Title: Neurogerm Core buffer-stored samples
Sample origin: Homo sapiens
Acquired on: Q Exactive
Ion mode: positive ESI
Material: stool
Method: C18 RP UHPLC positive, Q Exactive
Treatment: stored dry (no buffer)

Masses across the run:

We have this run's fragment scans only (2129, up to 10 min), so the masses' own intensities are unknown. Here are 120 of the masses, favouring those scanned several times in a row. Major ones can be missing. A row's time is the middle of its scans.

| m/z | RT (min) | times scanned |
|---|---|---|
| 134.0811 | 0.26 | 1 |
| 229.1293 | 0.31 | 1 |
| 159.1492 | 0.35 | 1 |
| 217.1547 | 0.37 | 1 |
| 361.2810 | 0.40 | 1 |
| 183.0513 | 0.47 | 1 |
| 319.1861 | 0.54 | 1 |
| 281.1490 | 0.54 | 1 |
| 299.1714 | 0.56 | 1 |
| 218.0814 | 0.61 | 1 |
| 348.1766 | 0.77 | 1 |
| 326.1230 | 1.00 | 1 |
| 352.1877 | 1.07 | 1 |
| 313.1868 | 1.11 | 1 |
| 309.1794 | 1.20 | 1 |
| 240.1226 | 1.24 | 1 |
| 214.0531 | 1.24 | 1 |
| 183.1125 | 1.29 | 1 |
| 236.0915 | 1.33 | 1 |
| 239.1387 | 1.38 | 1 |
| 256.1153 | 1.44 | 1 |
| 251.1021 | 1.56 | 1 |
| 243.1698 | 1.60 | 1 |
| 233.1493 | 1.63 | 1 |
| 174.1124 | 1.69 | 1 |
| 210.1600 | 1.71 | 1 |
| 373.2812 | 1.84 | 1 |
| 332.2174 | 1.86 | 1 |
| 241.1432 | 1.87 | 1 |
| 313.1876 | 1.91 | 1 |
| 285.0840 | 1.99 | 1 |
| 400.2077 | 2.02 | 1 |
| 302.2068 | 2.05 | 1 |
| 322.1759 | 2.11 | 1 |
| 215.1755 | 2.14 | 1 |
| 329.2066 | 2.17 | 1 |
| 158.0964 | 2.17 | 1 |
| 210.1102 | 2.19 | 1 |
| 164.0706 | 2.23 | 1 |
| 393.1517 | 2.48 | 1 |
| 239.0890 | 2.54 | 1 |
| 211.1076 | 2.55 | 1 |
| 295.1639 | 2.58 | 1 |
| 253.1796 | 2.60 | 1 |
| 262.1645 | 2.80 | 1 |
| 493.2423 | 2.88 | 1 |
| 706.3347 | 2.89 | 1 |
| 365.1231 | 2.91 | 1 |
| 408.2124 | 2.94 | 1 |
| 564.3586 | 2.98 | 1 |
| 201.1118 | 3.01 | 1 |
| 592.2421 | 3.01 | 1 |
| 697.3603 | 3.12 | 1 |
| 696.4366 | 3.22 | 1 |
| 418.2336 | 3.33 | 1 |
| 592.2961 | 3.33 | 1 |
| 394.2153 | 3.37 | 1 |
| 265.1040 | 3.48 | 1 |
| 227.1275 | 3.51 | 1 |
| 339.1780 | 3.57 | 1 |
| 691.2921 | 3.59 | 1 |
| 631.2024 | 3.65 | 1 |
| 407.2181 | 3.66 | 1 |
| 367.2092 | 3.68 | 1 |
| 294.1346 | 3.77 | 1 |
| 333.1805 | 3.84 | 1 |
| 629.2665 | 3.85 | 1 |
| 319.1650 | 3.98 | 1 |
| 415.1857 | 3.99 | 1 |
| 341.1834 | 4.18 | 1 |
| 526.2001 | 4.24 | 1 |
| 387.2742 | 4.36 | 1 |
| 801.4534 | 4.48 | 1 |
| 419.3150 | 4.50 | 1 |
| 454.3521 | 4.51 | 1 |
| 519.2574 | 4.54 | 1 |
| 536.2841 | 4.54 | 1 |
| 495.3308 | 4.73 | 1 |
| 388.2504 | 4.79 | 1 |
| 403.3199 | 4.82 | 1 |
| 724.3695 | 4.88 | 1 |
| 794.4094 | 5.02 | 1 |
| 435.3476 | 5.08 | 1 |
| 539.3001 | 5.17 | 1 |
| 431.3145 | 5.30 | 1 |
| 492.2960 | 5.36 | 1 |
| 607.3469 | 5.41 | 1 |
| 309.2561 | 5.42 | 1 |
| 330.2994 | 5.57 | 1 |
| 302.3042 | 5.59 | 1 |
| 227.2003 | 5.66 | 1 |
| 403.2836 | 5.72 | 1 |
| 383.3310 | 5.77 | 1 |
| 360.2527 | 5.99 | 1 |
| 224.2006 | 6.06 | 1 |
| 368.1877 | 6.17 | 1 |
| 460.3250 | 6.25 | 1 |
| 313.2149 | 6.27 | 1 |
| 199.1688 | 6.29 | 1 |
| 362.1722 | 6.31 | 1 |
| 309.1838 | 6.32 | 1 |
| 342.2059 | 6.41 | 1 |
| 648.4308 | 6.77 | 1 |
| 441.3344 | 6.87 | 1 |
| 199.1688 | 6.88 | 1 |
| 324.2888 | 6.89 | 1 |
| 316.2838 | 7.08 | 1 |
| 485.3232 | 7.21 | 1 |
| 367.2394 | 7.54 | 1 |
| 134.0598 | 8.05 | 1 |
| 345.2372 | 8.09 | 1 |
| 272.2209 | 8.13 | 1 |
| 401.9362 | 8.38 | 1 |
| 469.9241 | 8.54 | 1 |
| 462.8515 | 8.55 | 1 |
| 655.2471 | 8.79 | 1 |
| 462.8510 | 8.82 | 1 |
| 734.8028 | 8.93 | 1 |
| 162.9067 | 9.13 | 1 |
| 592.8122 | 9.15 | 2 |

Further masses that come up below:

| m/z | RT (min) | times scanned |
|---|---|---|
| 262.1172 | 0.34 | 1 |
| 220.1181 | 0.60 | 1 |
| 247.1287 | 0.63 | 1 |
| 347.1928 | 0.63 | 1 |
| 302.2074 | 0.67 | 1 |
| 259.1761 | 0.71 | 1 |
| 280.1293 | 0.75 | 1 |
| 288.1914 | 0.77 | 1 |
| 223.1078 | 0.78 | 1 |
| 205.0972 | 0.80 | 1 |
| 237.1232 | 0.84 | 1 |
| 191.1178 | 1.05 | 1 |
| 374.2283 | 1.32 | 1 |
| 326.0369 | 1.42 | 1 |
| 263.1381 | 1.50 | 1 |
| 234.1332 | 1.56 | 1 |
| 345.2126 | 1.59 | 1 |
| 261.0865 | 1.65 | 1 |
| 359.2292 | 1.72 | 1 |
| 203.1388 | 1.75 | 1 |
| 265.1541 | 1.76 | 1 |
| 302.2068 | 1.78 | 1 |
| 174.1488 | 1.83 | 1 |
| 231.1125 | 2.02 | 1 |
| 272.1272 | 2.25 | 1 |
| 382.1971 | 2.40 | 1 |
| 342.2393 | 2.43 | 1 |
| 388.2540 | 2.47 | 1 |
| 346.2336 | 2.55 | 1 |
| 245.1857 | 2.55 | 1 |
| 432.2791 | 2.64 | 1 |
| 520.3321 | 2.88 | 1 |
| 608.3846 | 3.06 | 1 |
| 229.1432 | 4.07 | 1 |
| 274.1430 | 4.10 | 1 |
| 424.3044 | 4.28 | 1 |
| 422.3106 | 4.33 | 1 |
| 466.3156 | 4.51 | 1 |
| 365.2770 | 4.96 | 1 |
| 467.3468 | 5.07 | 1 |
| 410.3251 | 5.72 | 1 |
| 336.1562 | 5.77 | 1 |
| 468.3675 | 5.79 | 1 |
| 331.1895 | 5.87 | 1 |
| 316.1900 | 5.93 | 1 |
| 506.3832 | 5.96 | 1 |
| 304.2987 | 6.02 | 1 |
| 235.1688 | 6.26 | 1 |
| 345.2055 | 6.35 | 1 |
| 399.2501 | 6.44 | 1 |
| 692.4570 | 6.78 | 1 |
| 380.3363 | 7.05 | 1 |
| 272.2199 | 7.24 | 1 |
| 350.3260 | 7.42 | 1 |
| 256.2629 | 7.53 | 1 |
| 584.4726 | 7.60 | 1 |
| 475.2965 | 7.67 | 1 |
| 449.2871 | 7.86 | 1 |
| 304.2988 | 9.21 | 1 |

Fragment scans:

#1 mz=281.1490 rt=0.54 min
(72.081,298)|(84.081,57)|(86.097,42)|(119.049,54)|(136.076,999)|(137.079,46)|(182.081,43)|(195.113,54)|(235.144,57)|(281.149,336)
[M+H]+ of C14H20N2O4; a weak lead is Val-Tyr, CC(C)C(N)C(=O)NC(Cc1ccc(O)cc1)C(=O)O or something close to it. Class: Carboxylic acids and derivatives.
Assigned peaks: 72.081 C4H10N+; 84.081 C5H10N+ loss of C9H11NO4; 86.097 C5H12N+ loss of C9H9NO4; 119.049 C8H7O+ loss of C6H14N2O3; 136.076 C8H10NO+ loss of C6H11NO3; 182.081 C9H12NO3+ loss of C5H9NO; 195.113 C10H15N2O2+ loss of C4H6O2; 235.144 C13H19N2O2+ loss of CH2O2; 281.149 precursor
Candidates for C14H20N2O4 [M+H]+, with the chance of each: Val-Tyr, CC(C)C(N)C(=O)NC(Cc1ccc(O)cc1)C(=O)O (22%); Tyrosyl-Valine, CC(C)C(NC(=O)C(N)Cc1ccc(O)cc1)C(=O)O (5%); none of these (73%)

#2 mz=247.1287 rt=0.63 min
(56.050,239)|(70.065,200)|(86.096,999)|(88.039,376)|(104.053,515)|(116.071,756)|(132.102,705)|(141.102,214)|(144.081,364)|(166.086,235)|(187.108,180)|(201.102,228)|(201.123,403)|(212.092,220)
[M+H]+ of C10H18N2O5; a weak lead is Asp-Ile, CCC(C)C(NC(=O)C(N)CC(=O)O)C(=O)O or something close to it. Class: Carboxylic acids and derivatives.
Assigned peaks: 56.050 C3H6N+ loss of C7H13NO5; 70.065 C4H8N+ loss of C6H11NO5; 86.096 C5H12N+ loss of C5H7NO5; 88.039 C3H6NO2+ loss of C7H13NO3; 116.071 C5H10NO2+ loss of C5H9NO3; 132.102 C6H14NO2+ loss of C4H5NO3; 141.102 C7H13N2O+ loss of C3H6O4; 166.086 C9H12NO2+; 187.108 C8H15N2O3+ loss of C2H4O2; 201.123 C9H17N2O3+ loss of CH2O2; 212.092 C10H14NO4+ loss of H2O + NH3

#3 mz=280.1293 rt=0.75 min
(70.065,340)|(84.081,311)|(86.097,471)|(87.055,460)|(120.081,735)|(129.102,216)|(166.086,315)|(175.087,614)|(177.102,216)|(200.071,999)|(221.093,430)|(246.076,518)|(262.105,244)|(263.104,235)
Tentative: asparaginyl-phenylalanine (C13H17N3O4, [M+H]+), NC(=O)CC(N)C(=O)NC(Cc1ccccc1)C(=O)O, or a close isomer. Belongs to Carboxylic acids and derivatives.
Assigned peaks: 70.065 C4H8N+; 84.081 C5H10N+ loss of C8H8N2O4; 86.097 C5H12N+ loss of C8H6N2O4; 87.055 C3H7N2O+ loss of C10H11NO3; 120.081 C8H10N+ loss of C5H8N2O4; 166.086 C9H12NO2+ loss of C4H6N2O2; 175.087 C10H11N2O+ loss of C3H7NO3; 177.102 C10H13N2O+ loss of C3H5NO3; 200.071 C12H10NO2+; 221.093 C11H13N2O3+ loss of C2H5NO

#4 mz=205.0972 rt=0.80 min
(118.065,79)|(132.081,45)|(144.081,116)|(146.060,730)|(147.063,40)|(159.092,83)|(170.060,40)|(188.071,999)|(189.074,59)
[M+H]+, C11H12N2O2, NC(Cc1c[nH]c2ccccc12)C(=O)O, Tryptophan [level 2] Could also be O=C(O)CNCc1c[nH]c2ccccc12. (Organoheterocyclic compounds > Indoles and derivatives).
Assigned peaks: 118.065 C8H8N+ loss of C3H5NO2; 132.081 C9H10N+ loss of C2H3NO2; 144.081 C10H10N+ loss of CH3NO2; 146.060 C9H8NO+ loss of C2H5NO; 159.092 C10H11N2+ loss of CH2O2; 170.060 C11H8NO+ loss of H2O + NH3; 188.071 C11H10NO2+ loss of NH3

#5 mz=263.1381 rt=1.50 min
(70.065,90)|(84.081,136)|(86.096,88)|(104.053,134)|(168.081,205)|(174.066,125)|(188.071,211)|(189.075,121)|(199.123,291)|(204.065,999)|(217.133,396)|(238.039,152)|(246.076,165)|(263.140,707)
[M+H]+ of C14H18N2O3; a weak lead is CCCNC(Cc1c[nH]c2ccc(O)cc12)C(=O)O or something close to it.
Assigned peaks: 70.065 C4H8N+ loss of C10H11NO3; 84.081 C5H10N+ loss of C9H9NO3; 86.096 C5H12N+ loss of C9H7NO3; 168.081 C12H10N+; 188.071 C11H10NO2+ loss of C3H9NO; 199.123 C13H15N2+ loss of CH2O2 + H2O; 204.065 C11H10NO3+ loss of C3H9N; 217.133 C13H17N2O+ loss of CH2O2; 263.140 precursor
Candidates for C14H18N2O3 [M+H]+, with the chance of each: CCCNC(Cc1c[nH]c2ccc(O)cc12)C(=O)O (9%); CC(CO)NC(Cc1c[nH]c2ccccc12)C(=O)O (7%); 2-(2-hydroxypropylamino)-3-(1H-indol-3-yl)propanoic acid, CC(O)CNC(Cc1c[nH]c2ccccc12)C(=O)O (7%); none of these (77%)

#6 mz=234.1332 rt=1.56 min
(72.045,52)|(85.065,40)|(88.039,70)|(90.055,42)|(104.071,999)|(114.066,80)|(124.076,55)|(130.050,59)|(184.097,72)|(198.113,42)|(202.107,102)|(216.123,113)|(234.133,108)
[M+H]+ of C10H19NO5; best candidate, uncertain: Methyl pantothenate, COC(=O)CCNC(=O)C(O)C(C)(C)CO.
Assigned peaks: 72.045 C3H6NO+ loss of C7H14O4; 85.065 C5H9O+ loss of C5H11NO4; 88.039 C3H6NO2+ loss of C7H14O3; 90.055 C3H8NO2+ loss of C7H12O3; 104.071 C4H10NO2+ loss of C6H10O3; 124.076 C7H10NO+; 130.050 C5H8NO3+ loss of C5H12O2; 184.097 C9H14NO3+; 198.113 C10H16NO3+ loss of 2 H2O; 202.107 C9H16NO4+ loss of CH4O; 216.123 C10H18NO4+ loss of H2O; 234.133 precursor
Candidates for C10H19NO5 [M+H]+, with the chance of each: Methyl pantothenate, COC(=O)CCNC(=O)C(O)C(C)(C)CO (65%); none of these (35%)

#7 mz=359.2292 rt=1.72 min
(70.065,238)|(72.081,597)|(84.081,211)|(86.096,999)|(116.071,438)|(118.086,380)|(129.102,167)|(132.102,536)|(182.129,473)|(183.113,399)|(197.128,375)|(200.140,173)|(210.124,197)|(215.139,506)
[M+H]+ of C16H30N4O5; a weak lead is Gln-Val-Leu, CC(C)CC(NC(=O)C(NC(=O)C(N)CCC(N)=O)C(C)C)C(=O)O or something close to it.
Assigned peaks: 70.065 C4H8N+; 72.081 C4H10N+; 84.081 C5H10N+; 86.096 C5H12N+; 116.071 C5H10NO2+; 118.086 C5H12NO2+; 129.102 C6H13N2O+; 132.102 C6H14NO2+; 182.129 C9H16N3O+ loss of C7H15NO4; 183.113 C9H15N2O2+ loss of C7H16N2O3; 197.128 C10H17N2O2+ loss of C6H14N2O3; 210.124 C10H16N3O2+ loss of C6H15NO3; 215.139 C10H19N2O3+ loss of C6H12N2O2
Candidates for C16H30N4O5 [M+H]+, with the chance of each: Gln-Val-Leu, CC(C)CC(NC(=O)C(NC(=O)C(N)CCC(N)=O)C(C)C)C(=O)O (33%); Gln-Val-Ile, CCC(C)C(NC(=O)C(NC(=O)C(N)CCC(N)=O)C(C)C)C(=O)O (12%); none of these (55%)

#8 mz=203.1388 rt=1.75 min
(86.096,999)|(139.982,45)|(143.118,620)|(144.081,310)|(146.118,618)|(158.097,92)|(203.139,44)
[M+H]+ of C9H18N2O3; a weak lead is methyl (2S)-2-[(2-aminoacetyl)amino]-4-methylpentanoate, COC(=O)C(CC(C)C)NC(=O)CN or something close to it. Class: Carboxylic acids and derivatives.
Assigned peaks: 86.096 C5H12N+ loss of C4H7NO3; 143.118 C7H15N2O+ loss of C2H4O2; 146.118 C7H16NO2+ loss of C2H3NO; 203.139 precursor

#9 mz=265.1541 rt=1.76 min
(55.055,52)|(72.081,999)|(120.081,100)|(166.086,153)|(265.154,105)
[M+H]+ of Valylphenylalanine (C14H20N2O3); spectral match. CC(C)C(N)C(=O)NC(Cc1ccccc1)C(=O)O. Belongs to Organic acids and derivatives / Carboxylic acids and derivatives.
Assigned peaks: 55.055 C4H7+; 72.081 C4H10N+ valine immonium; 120.081 C8H10N+ phenylalanine immonium; 166.086 C9H12NO2+ (piece *NC(Cc1ccccc1)C(=O)O); 265.154 precursor

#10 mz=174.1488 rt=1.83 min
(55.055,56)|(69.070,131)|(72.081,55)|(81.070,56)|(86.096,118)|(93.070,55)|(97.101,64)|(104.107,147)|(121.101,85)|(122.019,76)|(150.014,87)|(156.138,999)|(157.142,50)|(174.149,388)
[M+H]+ of C9H19NO2; best candidate, uncertain: 9-aminononanoic acid, NCCCCCCCCC(=O)O.
Assigned peaks: 55.055 C4H7+ loss of C5H13NO2; 69.070 C5H9+ loss of C4H11NO2; 72.081 C4H10N+ loss of C5H10O2; 81.070 C6H9+; 86.096 C5H12N+ loss of C4H8O2; 93.070 C7H9+; 97.101 C7H13+ loss of C2H7NO2; 104.107 C5H14NO+ loss of C4H6O; 121.101 C9H13+ loss of 2 H2O + NH3; 156.138 C9H18NO+ loss of H2O; 174.149 precursor
Candidates for C9H19NO2 [M+H]+, with the chance of each: 9-aminononanoic acid, NCCCCCCCCC(=O)O (64%); none of these (36%)

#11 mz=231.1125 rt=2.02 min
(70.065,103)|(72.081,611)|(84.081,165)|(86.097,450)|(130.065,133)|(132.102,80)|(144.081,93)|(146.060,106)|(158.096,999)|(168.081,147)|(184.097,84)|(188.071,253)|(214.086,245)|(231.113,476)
[M+H]+ of C13H14N2O2, probably Tetrahydroharman-3-carboxylic acid, CC1NC(C(=O)O)Cc2c1[nH]c1ccccc21.
Assigned peaks: 70.065 C4H8N+ loss of C9H7NO2; 72.081 C4H10N+ loss of C9H5NO2; 84.081 C5H10N+ loss of C8H5NO2; 130.065 C9H8N+ indolylmethyl (quinolinium); 144.081 C10H10N+ loss of C3H5NO2; 146.060 C9H8NO+ loss of C4H7NO; 158.096 C11H12N+ loss of C2H3NO2; 168.081 C12H10N+ loss of CH5NO2; 188.071 C11H10NO2+ loss of C2H5N; 214.086 C13H12NO2+ loss of NH3; 231.113 precursor
Candidates for C13H14N2O2 [M+H]+, with the chance of each: Tetrahydroharman-3-carboxylic acid, CC1NC(C(=O)O)Cc2c1[nH]c1ccccc21 (74%); CC1c2c([nH]c3ccccc23)CNC1C(=O)O (4%); none of these (22%)

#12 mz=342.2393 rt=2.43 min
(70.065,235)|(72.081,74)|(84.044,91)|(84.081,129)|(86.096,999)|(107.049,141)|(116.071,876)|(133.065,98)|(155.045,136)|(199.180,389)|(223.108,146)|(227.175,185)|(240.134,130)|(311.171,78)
[M+H]+ of C17H31N3O4; a weak lead is Ile-Ile-Pro, CCC(C)C(N)C(=O)NC(C(=O)N1CCCC1C(=O)O)C(C)CC or something close to it. Class: Carboxylic acids and derivatives.
Assigned peaks: 70.065 C4H8N+; 72.081 C4H10N+; 84.044 C4H6NO+; 84.081 C5H10N+; 86.096 C5H12N+; 107.049 C7H7O+; 116.071 C5H10NO2+; 133.065 C9H9O+; 155.045 C6H7N2O3+ loss of C11H25NO; 199.180 C11H23N2O+ loss of C6H9NO3; 227.175 C12H23N2O2+ loss of C5H9NO2; 240.134 C11H18N3O3+ loss of C6H14O
Candidates for C17H31N3O4 [M+H]+, with the chance of each: Ile-Ile-Pro, CCC(C)C(N)C(=O)NC(C(=O)N1CCCC1C(=O)O)C(C)CC (24%); Ile-Leu-Pro, CCC(C)C(N)C(=O)NC(CC(C)C)C(=O)N1CCCC1C(=O)O (8%); Leu-Ile-Pro, CCC(C)C(NC(=O)C(N)CC(C)C)C(=O)N1CCCC1C(=O)O (5%); Leu-Leu-Pro, CC(C)CC(N)C(=O)NC(CC(C)C)C(=O)N1CCCC1C(=O)O (5%); none of these (58%)

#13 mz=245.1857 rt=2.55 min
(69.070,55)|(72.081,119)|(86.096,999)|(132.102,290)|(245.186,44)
C12H24N2O3, seen as [M+H]+. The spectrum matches H-Leu-Ile-OH, CCC(C)C(NC(=O)C(N)CC(C)C)C(=O)O (MSI level 2). No standard was run, so an isomer is possible. Class: Carboxylic acids and derivatives.
Assigned peaks: 69.070 C5H9+ loss of C7H16N2O3; 72.081 C4H10N+ loss of C8H15NO3; 86.096 C5H12N+ loss of C7H13NO3; 132.102 C6H14NO2+ loss of C6H11NO; 245.186 precursor

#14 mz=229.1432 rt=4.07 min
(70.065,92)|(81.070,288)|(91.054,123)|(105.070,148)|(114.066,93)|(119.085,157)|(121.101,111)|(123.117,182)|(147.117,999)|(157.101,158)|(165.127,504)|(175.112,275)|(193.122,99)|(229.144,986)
[M+H]+ of C12H20O4. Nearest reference: FA 12:2;O2; the fit is partial. Belongs to fatty acid.
Assigned peaks: 81.070 C6H9+ loss of C6H12O4; 91.054 C7H7+; 105.070 C8H9+; 119.085 C9H11+; 121.101 C9H13+ loss of C3H8O4; 123.117 C9H15+ loss of C3H6O4; 147.117 C11H15+; 157.101 C12H13+; 165.127 C11H17O+ loss of CH2O2 + H2O; 175.112 C12H15O+ loss of 3 H2O; 193.122 C12H17O2+ loss of 2 H2O; 229.144 precursor

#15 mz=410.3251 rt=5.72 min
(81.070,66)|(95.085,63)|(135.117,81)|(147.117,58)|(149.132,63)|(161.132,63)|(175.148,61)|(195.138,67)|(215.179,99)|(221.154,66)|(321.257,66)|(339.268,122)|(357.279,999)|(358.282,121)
ChenoDeoxyCholic acid, CC(CCC(=O)O)C1CCC2C3C(O)CC4CC(O)CCC4(C)C3CCC12C or a close isomer (C24H40O4, [M+NH4]+).
Assigned peaks: 81.070 C6H9+; 95.085 C7H11+; 135.117 C10H15+; 147.117 C11H15+; 149.132 C11H17+; 161.132 C12H17+; 175.148 C13H19+; 195.138 C12H19O2+; 215.179 C16H23+; 221.154 C14H21O2+ loss of C10H23NO2; 321.257 C24H33+; 339.268 C24H35O+; 357.279 C24H37O2+ loss of 2 H2O + NH3

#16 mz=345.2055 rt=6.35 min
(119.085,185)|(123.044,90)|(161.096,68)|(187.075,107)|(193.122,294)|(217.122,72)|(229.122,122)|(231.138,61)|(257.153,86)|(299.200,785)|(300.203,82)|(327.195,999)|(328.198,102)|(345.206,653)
[M+H]+ of C21H28O4. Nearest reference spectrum 11-Nor-9-carboxy-.DELTA.9-THC, CCCCCc1cc(O)c2c(c1)OC(C)(C)C1CCC(C(=O)O)=CC21; the fit is partial, so an isomer is as likely. (Organoheterocyclic compounds > Benzopyrans).
Assigned peaks: 119.085 C9H11+; 123.044 C7H7O2+; 161.096 C11H13O+ loss of C10H16O3; 187.075 C12H11O2+ loss of C9H18O2; 193.122 C12H17O2+ loss of C9H12O2; 217.122 C14H17O2+ loss of C7H12O2; 229.122 C15H17O2+ loss of C6H12O2; 231.138 C15H19O2+ loss of C6H10O2; 257.153 C17H21O2+ loss of C4H8O2; 299.200 C20H27O2+ loss of CH2O2; 327.195 C21H27O3+ loss of H2O; 345.206 precursor

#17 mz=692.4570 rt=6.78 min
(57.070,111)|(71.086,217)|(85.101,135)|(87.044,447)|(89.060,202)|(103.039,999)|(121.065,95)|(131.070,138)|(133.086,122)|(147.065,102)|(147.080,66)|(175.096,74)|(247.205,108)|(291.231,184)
[M+NH4]+ of C35H62O12; a weak lead is CCCCCCCCCc1ccc(OCCOCCOCCOCCOCCOCCOCCOCCOCCOCC(=O)O)cc1 or something close to it.
Assigned peaks: 57.070 C4H9+; 71.086 C5H11+; 85.101 C6H13+; 87.044 C4H7O2+; 89.060 C4H9O2+; 103.039 C4H7O3+; 121.065 C8H9O+; 131.070 C6H11O3+; 133.086 C6H13O3+; 147.065 C6H11O4+; 147.080 C10H11O+; 175.096 C8H15O4+; 247.205 C17H27O+; 291.231 C19H31O2+
Candidates for C35H62O12 [M+NH4]+, with the chance of each: CCCCCCCCCc1ccc(OCCOCCOCCOCCOCCOCCOCCOCCOCCOCC(=O)O)cc1 (42%); CCC(C)CCC(CC)c1ccc(OCCOCCOCCOCCOCCOCCOCCOCCOCCOCC(=O)O)cc1 (6%); none of these (52%)

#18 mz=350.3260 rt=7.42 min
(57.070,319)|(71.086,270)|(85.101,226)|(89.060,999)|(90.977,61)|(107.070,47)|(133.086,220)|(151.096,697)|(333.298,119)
[M+NH4]+ of C19H40O4; a weak lead is 2-[2-(2-tridecoxyethoxy)ethoxy]ethanol, CCCCCCCCCCCCCOCCOCCOCCO or something close to it. Class: Organooxygen compounds.
Assigned peaks: 57.070 C4H9+; 71.086 C5H11+; 85.101 C6H13+; 107.070 C4H11O3+; 151.096 C6H15O4+ loss of C13H29N

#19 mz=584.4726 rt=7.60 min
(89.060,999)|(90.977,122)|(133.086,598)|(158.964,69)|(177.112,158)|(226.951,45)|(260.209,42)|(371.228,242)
[M+NH4]+ of C30H62O9; a weak lead is CCCCCCCCCCCCCCOCCOCCOCCOCCOCCOCCOCCOCCO or something close to it. Class: Organooxygen compounds.
Assigned peaks: 89.060 C4H9O2+; 133.086 C6H13O3+; 177.112 C8H17O4+; 371.228 C16H35O9+

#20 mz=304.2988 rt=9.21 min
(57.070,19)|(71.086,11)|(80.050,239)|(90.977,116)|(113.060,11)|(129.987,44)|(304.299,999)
Likely Cetylpyridinium, CCCCCCCCCCCCCCCC[n+]1ccccc1 or a close isomer (C21H38N, [M]+). Class: Pyridines and derivatives. A better scan would help confirm this.
Assigned peaks: 57.070 C4H9+; 71.086 C5H11+; 80.050 C5H6N+; 304.299 precursor

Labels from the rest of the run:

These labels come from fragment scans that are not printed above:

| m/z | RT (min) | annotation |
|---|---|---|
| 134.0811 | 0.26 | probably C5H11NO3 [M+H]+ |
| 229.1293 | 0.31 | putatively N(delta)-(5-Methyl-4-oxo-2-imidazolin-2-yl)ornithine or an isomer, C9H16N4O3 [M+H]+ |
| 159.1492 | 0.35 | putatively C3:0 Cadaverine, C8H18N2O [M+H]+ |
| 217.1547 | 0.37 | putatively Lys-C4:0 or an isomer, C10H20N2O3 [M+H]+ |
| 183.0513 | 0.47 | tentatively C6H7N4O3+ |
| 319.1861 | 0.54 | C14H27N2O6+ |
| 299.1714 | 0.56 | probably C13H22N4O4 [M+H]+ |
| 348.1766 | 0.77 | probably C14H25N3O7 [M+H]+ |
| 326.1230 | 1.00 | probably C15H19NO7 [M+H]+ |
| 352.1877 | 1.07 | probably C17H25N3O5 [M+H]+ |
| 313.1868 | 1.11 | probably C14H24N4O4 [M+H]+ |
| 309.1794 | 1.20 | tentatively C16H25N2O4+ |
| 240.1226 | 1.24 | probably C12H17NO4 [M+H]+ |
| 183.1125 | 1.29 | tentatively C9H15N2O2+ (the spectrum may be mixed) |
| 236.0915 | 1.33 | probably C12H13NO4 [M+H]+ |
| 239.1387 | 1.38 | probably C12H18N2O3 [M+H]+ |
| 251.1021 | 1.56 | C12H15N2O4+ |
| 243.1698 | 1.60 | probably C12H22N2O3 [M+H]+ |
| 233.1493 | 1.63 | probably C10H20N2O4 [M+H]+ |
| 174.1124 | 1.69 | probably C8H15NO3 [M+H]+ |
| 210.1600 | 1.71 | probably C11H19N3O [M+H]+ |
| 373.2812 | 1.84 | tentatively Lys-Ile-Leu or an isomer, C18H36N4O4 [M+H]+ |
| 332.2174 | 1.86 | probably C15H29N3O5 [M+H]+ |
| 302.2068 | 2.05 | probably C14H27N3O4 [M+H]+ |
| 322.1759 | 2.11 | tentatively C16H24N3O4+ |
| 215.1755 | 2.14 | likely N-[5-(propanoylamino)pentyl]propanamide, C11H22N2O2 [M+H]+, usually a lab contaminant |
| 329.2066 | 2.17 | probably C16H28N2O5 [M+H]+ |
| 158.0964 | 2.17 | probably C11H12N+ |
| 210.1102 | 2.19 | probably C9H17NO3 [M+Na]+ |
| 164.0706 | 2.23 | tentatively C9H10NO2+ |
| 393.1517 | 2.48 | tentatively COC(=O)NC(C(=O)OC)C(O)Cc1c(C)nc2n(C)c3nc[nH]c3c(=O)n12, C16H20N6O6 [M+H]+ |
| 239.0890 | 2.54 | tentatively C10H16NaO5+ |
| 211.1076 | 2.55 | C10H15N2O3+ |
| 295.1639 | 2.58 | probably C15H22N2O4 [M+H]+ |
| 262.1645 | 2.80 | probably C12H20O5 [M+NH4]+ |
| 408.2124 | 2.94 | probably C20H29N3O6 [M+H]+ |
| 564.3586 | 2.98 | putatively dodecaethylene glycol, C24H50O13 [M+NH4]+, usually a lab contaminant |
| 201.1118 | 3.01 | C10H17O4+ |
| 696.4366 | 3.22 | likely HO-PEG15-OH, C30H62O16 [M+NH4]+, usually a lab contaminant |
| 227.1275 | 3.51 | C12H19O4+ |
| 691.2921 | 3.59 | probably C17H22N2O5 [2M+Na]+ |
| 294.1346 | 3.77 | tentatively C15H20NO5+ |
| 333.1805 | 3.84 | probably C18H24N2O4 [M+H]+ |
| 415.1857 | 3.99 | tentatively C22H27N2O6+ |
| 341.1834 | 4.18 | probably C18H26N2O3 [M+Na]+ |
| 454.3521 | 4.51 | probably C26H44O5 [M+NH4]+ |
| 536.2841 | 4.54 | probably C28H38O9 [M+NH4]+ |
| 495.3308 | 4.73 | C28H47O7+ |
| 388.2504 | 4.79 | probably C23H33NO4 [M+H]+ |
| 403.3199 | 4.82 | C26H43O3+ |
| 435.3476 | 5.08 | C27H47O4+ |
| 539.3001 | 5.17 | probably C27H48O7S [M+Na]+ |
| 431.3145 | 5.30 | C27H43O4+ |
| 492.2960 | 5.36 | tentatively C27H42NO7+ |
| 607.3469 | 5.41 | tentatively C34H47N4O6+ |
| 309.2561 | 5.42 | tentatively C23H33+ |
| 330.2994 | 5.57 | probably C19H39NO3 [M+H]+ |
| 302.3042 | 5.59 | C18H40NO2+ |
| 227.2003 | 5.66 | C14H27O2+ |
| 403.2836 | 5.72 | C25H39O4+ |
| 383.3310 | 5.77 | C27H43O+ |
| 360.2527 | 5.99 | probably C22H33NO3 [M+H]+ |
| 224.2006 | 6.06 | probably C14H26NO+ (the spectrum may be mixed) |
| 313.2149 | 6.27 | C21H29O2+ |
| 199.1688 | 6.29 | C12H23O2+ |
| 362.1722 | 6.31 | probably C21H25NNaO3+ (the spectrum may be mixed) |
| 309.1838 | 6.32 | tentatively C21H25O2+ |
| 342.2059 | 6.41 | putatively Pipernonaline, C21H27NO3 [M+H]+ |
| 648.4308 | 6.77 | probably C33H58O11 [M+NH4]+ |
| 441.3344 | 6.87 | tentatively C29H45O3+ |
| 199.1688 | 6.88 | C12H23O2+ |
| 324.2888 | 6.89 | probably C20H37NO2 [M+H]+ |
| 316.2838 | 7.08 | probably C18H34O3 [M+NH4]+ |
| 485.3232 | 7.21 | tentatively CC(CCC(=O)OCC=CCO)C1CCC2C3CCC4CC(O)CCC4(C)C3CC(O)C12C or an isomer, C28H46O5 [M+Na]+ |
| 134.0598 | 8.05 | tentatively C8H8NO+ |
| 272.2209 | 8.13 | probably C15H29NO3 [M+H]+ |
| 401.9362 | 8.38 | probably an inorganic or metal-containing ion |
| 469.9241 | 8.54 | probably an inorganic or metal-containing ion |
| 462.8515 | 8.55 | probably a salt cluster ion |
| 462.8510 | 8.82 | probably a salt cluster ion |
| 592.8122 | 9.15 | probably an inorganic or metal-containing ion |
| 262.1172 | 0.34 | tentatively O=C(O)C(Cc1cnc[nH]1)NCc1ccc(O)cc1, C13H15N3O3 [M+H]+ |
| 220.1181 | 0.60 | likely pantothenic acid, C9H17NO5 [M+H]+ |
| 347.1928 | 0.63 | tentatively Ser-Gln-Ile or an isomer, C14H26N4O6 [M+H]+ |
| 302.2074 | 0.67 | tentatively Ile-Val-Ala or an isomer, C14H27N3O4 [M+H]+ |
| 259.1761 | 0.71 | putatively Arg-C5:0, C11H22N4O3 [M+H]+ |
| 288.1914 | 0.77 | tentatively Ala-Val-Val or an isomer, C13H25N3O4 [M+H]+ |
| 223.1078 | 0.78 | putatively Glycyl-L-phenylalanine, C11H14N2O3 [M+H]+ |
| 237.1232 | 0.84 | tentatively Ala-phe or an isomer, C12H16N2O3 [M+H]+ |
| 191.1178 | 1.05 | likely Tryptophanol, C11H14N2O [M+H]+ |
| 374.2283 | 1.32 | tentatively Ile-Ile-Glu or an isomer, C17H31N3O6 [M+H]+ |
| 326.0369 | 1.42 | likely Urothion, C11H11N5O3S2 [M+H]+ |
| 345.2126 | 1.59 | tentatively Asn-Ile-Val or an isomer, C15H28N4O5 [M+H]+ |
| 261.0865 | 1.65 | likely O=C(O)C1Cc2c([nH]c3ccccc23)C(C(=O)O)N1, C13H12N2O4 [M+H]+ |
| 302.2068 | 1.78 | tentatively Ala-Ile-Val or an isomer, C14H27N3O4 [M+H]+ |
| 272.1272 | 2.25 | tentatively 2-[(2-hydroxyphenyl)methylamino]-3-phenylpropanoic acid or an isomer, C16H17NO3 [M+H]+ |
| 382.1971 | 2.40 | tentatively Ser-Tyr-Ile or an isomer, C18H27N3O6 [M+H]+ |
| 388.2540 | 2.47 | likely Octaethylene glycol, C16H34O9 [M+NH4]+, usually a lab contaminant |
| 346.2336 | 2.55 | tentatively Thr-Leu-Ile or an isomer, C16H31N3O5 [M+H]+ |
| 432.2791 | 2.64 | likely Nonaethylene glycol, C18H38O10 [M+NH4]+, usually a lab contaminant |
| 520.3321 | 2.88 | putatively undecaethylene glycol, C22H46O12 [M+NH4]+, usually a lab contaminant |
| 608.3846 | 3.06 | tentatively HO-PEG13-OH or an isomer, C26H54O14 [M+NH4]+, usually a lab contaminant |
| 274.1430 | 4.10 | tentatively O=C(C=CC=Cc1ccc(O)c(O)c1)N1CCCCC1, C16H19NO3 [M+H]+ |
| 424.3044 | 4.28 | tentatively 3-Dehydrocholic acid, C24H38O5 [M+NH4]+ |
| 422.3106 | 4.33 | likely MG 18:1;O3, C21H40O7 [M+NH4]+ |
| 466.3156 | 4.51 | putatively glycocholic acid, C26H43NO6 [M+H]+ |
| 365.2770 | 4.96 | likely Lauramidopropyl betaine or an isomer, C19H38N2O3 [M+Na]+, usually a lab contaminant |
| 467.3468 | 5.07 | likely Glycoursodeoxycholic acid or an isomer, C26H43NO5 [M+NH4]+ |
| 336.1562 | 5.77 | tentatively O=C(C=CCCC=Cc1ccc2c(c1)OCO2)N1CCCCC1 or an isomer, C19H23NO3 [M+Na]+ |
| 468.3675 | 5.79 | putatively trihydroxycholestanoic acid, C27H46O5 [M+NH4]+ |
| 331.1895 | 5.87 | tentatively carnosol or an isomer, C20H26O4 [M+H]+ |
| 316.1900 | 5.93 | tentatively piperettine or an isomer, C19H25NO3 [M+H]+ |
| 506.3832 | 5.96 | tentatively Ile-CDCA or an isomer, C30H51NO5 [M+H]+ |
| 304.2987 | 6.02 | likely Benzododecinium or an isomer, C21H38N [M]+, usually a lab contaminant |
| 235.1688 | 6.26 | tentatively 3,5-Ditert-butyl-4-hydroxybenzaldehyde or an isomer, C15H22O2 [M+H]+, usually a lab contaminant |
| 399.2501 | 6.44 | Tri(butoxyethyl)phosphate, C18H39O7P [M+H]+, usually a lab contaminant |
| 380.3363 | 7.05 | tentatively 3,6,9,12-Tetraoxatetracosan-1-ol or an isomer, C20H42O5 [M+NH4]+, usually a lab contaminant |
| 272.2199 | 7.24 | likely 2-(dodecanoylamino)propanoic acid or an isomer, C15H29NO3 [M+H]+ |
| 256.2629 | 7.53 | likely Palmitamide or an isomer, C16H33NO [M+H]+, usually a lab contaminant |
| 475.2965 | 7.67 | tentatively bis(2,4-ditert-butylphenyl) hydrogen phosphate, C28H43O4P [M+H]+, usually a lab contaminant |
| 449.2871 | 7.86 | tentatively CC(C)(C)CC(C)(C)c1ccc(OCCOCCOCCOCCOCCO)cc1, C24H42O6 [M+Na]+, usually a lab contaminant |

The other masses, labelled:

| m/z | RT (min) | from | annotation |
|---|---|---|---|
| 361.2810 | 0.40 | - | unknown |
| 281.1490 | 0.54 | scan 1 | tentatively Val-Tyr or an isomer, C14H20N2O4 [M+H]+ |
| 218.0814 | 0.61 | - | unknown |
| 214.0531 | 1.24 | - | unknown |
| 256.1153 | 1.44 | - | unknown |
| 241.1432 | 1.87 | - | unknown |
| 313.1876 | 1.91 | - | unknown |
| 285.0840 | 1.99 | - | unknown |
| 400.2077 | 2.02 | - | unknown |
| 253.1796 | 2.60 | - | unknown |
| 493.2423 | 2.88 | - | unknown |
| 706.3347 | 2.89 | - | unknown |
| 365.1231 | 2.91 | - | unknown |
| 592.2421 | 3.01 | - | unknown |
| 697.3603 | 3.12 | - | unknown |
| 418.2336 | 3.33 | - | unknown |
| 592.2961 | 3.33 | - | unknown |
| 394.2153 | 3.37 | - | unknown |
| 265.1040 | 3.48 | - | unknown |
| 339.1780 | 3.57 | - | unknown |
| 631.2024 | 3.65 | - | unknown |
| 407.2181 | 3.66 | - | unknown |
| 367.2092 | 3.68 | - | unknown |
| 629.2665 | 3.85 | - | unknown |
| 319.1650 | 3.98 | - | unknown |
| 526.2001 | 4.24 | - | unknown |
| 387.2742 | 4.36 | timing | probably [M+H-H2O]+ of the molecule that gives 422.3106 (likely MG 18:1;O3) |
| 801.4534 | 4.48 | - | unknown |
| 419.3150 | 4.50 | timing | probably [M+H-H2O]+ of the molecule that gives 454.3521 (C26H44O5) |
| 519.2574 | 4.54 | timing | probably [M+H]+ of the molecule that gives 536.2841 (C28H38O9) |
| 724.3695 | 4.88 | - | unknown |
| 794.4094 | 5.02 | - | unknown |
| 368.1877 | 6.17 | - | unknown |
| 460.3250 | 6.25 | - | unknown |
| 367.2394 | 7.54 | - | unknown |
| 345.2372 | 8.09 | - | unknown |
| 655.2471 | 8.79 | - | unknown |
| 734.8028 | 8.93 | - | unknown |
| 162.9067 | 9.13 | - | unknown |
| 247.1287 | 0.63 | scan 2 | tentatively Asp-Ile or an isomer, C10H18N2O5 [M+H]+ |
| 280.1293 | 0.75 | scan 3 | tentatively asparaginyl-phenylalanine or an isomer, C13H17N3O4 [M+H]+ |
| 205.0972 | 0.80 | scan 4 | putatively Tryptophan or an isomer, C11H12N2O2 [M+H]+ |
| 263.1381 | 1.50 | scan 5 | tentatively CCCNC(Cc1c[nH]c2ccc(O)cc12)C(=O)O or an isomer, C14H18N2O3 [M+H]+ |
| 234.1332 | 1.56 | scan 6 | tentatively Methyl pantothenate, C10H19NO5 [M+H]+ |
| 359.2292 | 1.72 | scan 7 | tentatively Gln-Val-Leu or an isomer, C16H30N4O5 [M+H]+ |
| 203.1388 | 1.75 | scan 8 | tentatively methyl (2S)-2-[(2-aminoacetyl)amino]-4-methylpentanoate or an isomer, C9H18N2O3 [M+H]+ |
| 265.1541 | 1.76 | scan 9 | putatively Valylphenylalanine, C14H20N2O3 [M+H]+ |
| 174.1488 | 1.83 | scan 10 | tentatively 9-aminononanoic acid, C9H19NO2 [M+H]+ |
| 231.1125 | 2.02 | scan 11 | likely Tetrahydroharman-3-carboxylic acid, C13H14N2O2 [M+H]+ |
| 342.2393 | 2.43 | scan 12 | tentatively Ile-Ile-Pro or an isomer, C17H31N3O4 [M+H]+ |
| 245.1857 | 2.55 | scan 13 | putatively H-Leu-Ile-OH or an isomer, C12H24N2O3 [M+H]+ |
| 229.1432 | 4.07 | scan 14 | tentatively FA 12:2;O2 or an isomer, C12H20O4 [M+H]+ |
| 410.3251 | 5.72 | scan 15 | ChenoDeoxyCholic acid or an isomer, C24H40O4 [M+NH4]+ |
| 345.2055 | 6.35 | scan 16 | tentatively 11-Nor-9-carboxy-.DELTA.9-THC or an isomer, C21H28O4 [M+H]+ |
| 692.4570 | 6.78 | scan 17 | tentatively CCCCCCCCCc1ccc(OCCOCCOCCOCCOCCOCCOCCOCCOCCOCC(=O)O)cc1 or an isomer, C35H62O12 [M+NH4]+, usually a lab contaminant |
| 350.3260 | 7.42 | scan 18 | tentatively 2-[2-(2-tridecoxyethoxy)ethoxy]ethanol or an isomer, C19H40O4 [M+NH4]+, usually a lab contaminant |
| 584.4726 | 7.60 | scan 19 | tentatively CCCCCCCCCCCCCCOCCOCCOCCOCCOCCOCCOCCOCCO or an isomer, C30H62O9 [M+NH4]+, usually a lab contaminant |
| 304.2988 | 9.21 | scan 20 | likely Cetylpyridinium or an isomer, C21H38N [M]+, usually a lab contaminant |

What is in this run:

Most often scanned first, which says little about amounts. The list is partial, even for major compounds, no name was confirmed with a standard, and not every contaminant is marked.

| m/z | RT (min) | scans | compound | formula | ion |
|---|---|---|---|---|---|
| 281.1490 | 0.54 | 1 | tentatively Val-Tyr or an isomer | C14H20N2O4 | [M+H]+ |
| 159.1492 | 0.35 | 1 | putatively C3:0 Cadaverine | C8H18N2O | [M+H]+ |
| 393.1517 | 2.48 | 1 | tentatively COC(=O)NC(C(=O)OC)C(O)Cc1c(C)nc2n(C)c3nc[nH]c3c(=O)n12 | C16H20N6O6 | [M+H]+ |
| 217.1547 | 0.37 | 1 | putatively Lys-C4:0 or an isomer | C10H20N2O3 | [M+H]+ |
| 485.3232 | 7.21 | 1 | tentatively CC(CCC(=O)OCC=CCO)C1CCC2C3CCC4CC(O)CCC4(C)C3CC(O)C12C or an isomer | C28H46O5 | [M+Na]+ |
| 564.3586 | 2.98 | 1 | putatively dodecaethylene glycol, usually a lab contaminant | C24H50O13 | [M+NH4]+ |
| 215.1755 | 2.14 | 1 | likely N-[5-(propanoylamino)pentyl]propanamide, usually a lab contaminant | C11H22N2O2 | [M+H]+ |
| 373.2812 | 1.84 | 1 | tentatively Lys-Ile-Leu or an isomer | C18H36N4O4 | [M+H]+ |
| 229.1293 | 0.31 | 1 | putatively N(delta)-(5-Methyl-4-oxo-2-imidazolin-2-yl)ornithine or an isomer | C9H16N4O3 | [M+H]+ |
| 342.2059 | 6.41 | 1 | putatively Pipernonaline | C21H27NO3 | [M+H]+ |
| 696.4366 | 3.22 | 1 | likely HO-PEG15-OH, usually a lab contaminant | C30H62O16 | [M+NH4]+ |
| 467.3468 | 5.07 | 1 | likely Glycoursodeoxycholic acid or an isomer | C26H43NO5 | [M+NH4]+ |
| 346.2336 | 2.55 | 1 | tentatively Thr-Leu-Ile or an isomer | C16H31N3O5 | [M+H]+ |
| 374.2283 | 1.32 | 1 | tentatively Ile-Ile-Glu or an isomer | C17H31N3O6 | [M+H]+ |
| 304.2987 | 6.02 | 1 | likely Benzododecinium or an isomer, usually a lab contaminant | C21H38N | [M]+ |
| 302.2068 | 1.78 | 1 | tentatively Ala-Ile-Val or an isomer | C14H27N3O4 | [M+H]+ |
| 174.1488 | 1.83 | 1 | tentatively 9-aminononanoic acid | C9H19NO2 | [M+H]+ |
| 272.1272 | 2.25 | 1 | tentatively 2-[(2-hydroxyphenyl)methylamino]-3-phenylpropanoic acid or an isomer | C16H17NO3 | [M+H]+ |
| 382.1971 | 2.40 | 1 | tentatively Ser-Tyr-Ile or an isomer | C18H27N3O6 | [M+H]+ |
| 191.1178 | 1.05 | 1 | likely Tryptophanol | C11H14N2O | [M+H]+ |
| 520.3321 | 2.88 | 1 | putatively undecaethylene glycol, usually a lab contaminant | C22H46O12 | [M+NH4]+ |
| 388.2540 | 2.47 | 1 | likely Octaethylene glycol, usually a lab contaminant | C16H34O9 | [M+NH4]+ |
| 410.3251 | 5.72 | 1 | ChenoDeoxyCholic acid or an isomer | C24H40O4 | [M+NH4]+ |
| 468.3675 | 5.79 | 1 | putatively trihydroxycholestanoic acid | C27H46O5 | [M+NH4]+ |
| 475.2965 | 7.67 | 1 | tentatively bis(2,4-ditert-butylphenyl) hydrogen phosphate, usually a lab contaminant | C28H43O4P | [M+H]+ |
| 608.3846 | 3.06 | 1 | tentatively HO-PEG13-OH or an isomer, usually a lab contaminant | C26H54O14 | [M+NH4]+ |
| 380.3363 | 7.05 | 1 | tentatively 3,6,9,12-Tetraoxatetracosan-1-ol or an isomer, usually a lab contaminant | C20H42O5 | [M+NH4]+ |
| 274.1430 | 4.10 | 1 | tentatively O=C(C=CC=Cc1ccc(O)c(O)c1)N1CCCCC1 | C16H19NO3 | [M+H]+ |
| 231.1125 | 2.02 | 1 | likely Tetrahydroharman-3-carboxylic acid | C13H14N2O2 | [M+H]+ |
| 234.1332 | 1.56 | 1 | tentatively Methyl pantothenate | C10H19NO5 | [M+H]+ |
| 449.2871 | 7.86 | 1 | tentatively CC(C)(C)CC(C)(C)c1ccc(OCCOCCOCCOCCOCCO)cc1, usually a lab contaminant | C24H42O6 | [M+Na]+ |
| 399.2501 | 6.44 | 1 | Tri(butoxyethyl)phosphate, usually a lab contaminant | C18H39O7P | [M+H]+ |
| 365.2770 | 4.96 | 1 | likely Lauramidopropyl betaine or an isomer, usually a lab contaminant | C19H38N2O3 | [M+Na]+ |
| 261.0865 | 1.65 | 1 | likely O=C(O)C1Cc2c([nH]c3ccccc23)C(C(=O)O)N1 | C13H12N2O4 | [M+H]+ |
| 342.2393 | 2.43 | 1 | tentatively Ile-Ile-Pro or an isomer | C17H31N3O4 | [M+H]+ |
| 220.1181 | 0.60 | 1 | likely pantothenic acid | C9H17NO5 | [M+H]+ |
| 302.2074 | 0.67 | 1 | tentatively Ile-Val-Ala or an isomer | C14H27N3O4 | [M+H]+ |
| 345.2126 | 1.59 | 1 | tentatively Asn-Ile-Val or an isomer | C15H28N4O5 | [M+H]+ |
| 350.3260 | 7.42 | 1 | tentatively 2-[2-(2-tridecoxyethoxy)ethoxy]ethanol or an isomer, usually a lab contaminant | C19H40O4 | [M+NH4]+ |
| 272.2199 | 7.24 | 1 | likely 2-(dodecanoylamino)propanoic acid or an isomer | C15H29NO3 | [M+H]+ |
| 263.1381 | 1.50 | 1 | tentatively CCCNC(Cc1c[nH]c2ccc(O)cc12)C(=O)O or an isomer | C14H18N2O3 | [M+H]+ |
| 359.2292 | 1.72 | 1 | tentatively Gln-Val-Leu or an isomer | C16H30N4O5 | [M+H]+ |
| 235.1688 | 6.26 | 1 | tentatively 3,5-Ditert-butyl-4-hydroxybenzaldehyde or an isomer, usually a lab contaminant | C15H22O2 | [M+H]+ |
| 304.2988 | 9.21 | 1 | likely Cetylpyridinium or an isomer, usually a lab contaminant | C21H38N | [M]+ |
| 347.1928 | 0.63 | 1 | tentatively Ser-Gln-Ile or an isomer | C14H26N4O6 | [M+H]+ |
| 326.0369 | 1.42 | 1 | likely Urothion | C11H11N5O3S2 | [M+H]+ |
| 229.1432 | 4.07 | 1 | tentatively FA 12:2;O2 or an isomer | C12H20O4 | [M+H]+ |
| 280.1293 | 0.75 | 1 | tentatively asparaginyl-phenylalanine or an isomer | C13H17N3O4 | [M+H]+ |
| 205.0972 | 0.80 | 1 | putatively Tryptophan or an isomer | C11H12N2O2 | [M+H]+ |
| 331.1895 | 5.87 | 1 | tentatively carnosol or an isomer | C20H26O4 | [M+H]+ |
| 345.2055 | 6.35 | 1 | tentatively 11-Nor-9-carboxy-.DELTA.9-THC or an isomer | C21H28O4 | [M+H]+ |
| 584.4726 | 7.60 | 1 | tentatively CCCCCCCCCCCCCCOCCOCCOCCOCCOCCOCCOCCOCCO or an isomer, usually a lab contaminant | C30H62O9 | [M+NH4]+ |
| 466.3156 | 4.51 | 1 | putatively glycocholic acid | C26H43NO6 | [M+H]+ |
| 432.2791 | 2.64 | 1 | likely Nonaethylene glycol, usually a lab contaminant | C18H38O10 | [M+NH4]+ |
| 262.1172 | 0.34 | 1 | tentatively O=C(O)C(Cc1cnc[nH]1)NCc1ccc(O)cc1 | C13H15N3O3 | [M+H]+ |
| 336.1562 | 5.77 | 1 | tentatively O=C(C=CCCC=Cc1ccc2c(c1)OCO2)N1CCCCC1 or an isomer | C19H23NO3 | [M+Na]+ |
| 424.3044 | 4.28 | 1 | tentatively 3-Dehydrocholic acid | C24H38O5 | [M+NH4]+ |
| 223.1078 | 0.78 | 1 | putatively Glycyl-L-phenylalanine | C11H14N2O3 | [M+H]+ |
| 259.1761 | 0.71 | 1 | putatively Arg-C5:0 | C11H22N4O3 | [M+H]+ |
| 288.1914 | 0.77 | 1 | tentatively Ala-Val-Val or an isomer | C13H25N3O4 | [M+H]+ |
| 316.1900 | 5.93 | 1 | tentatively piperettine or an isomer | C19H25NO3 | [M+H]+ |
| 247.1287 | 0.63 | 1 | tentatively Asp-Ile or an isomer | C10H18N2O5 | [M+H]+ |
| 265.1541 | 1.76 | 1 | putatively Valylphenylalanine | C14H20N2O3 | [M+H]+ |
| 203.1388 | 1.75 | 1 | tentatively methyl (2S)-2-[(2-aminoacetyl)amino]-4-methylpentanoate or an isomer | C9H18N2O3 | [M+H]+ |
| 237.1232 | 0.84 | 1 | tentatively Ala-phe or an isomer | C12H16N2O3 | [M+H]+ |
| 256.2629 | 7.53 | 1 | likely Palmitamide or an isomer, usually a lab contaminant | C16H33NO | [M+H]+ |
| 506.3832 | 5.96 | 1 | tentatively Ile-CDCA or an isomer | C30H51NO5 | [M+H]+ |
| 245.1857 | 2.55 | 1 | putatively H-Leu-Ile-OH or an isomer | C12H24N2O3 | [M+H]+ |
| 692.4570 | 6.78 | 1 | tentatively CCCCCCCCCc1ccc(OCCOCCOCCOCCOCCOCCOCCOCCOCCOCC(=O)O)cc1 or an isomer, usually a lab contaminant | C35H62O12 | [M+NH4]+ |
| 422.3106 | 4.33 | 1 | likely MG 18:1;O3 | C21H40O7 | [M+NH4]+ |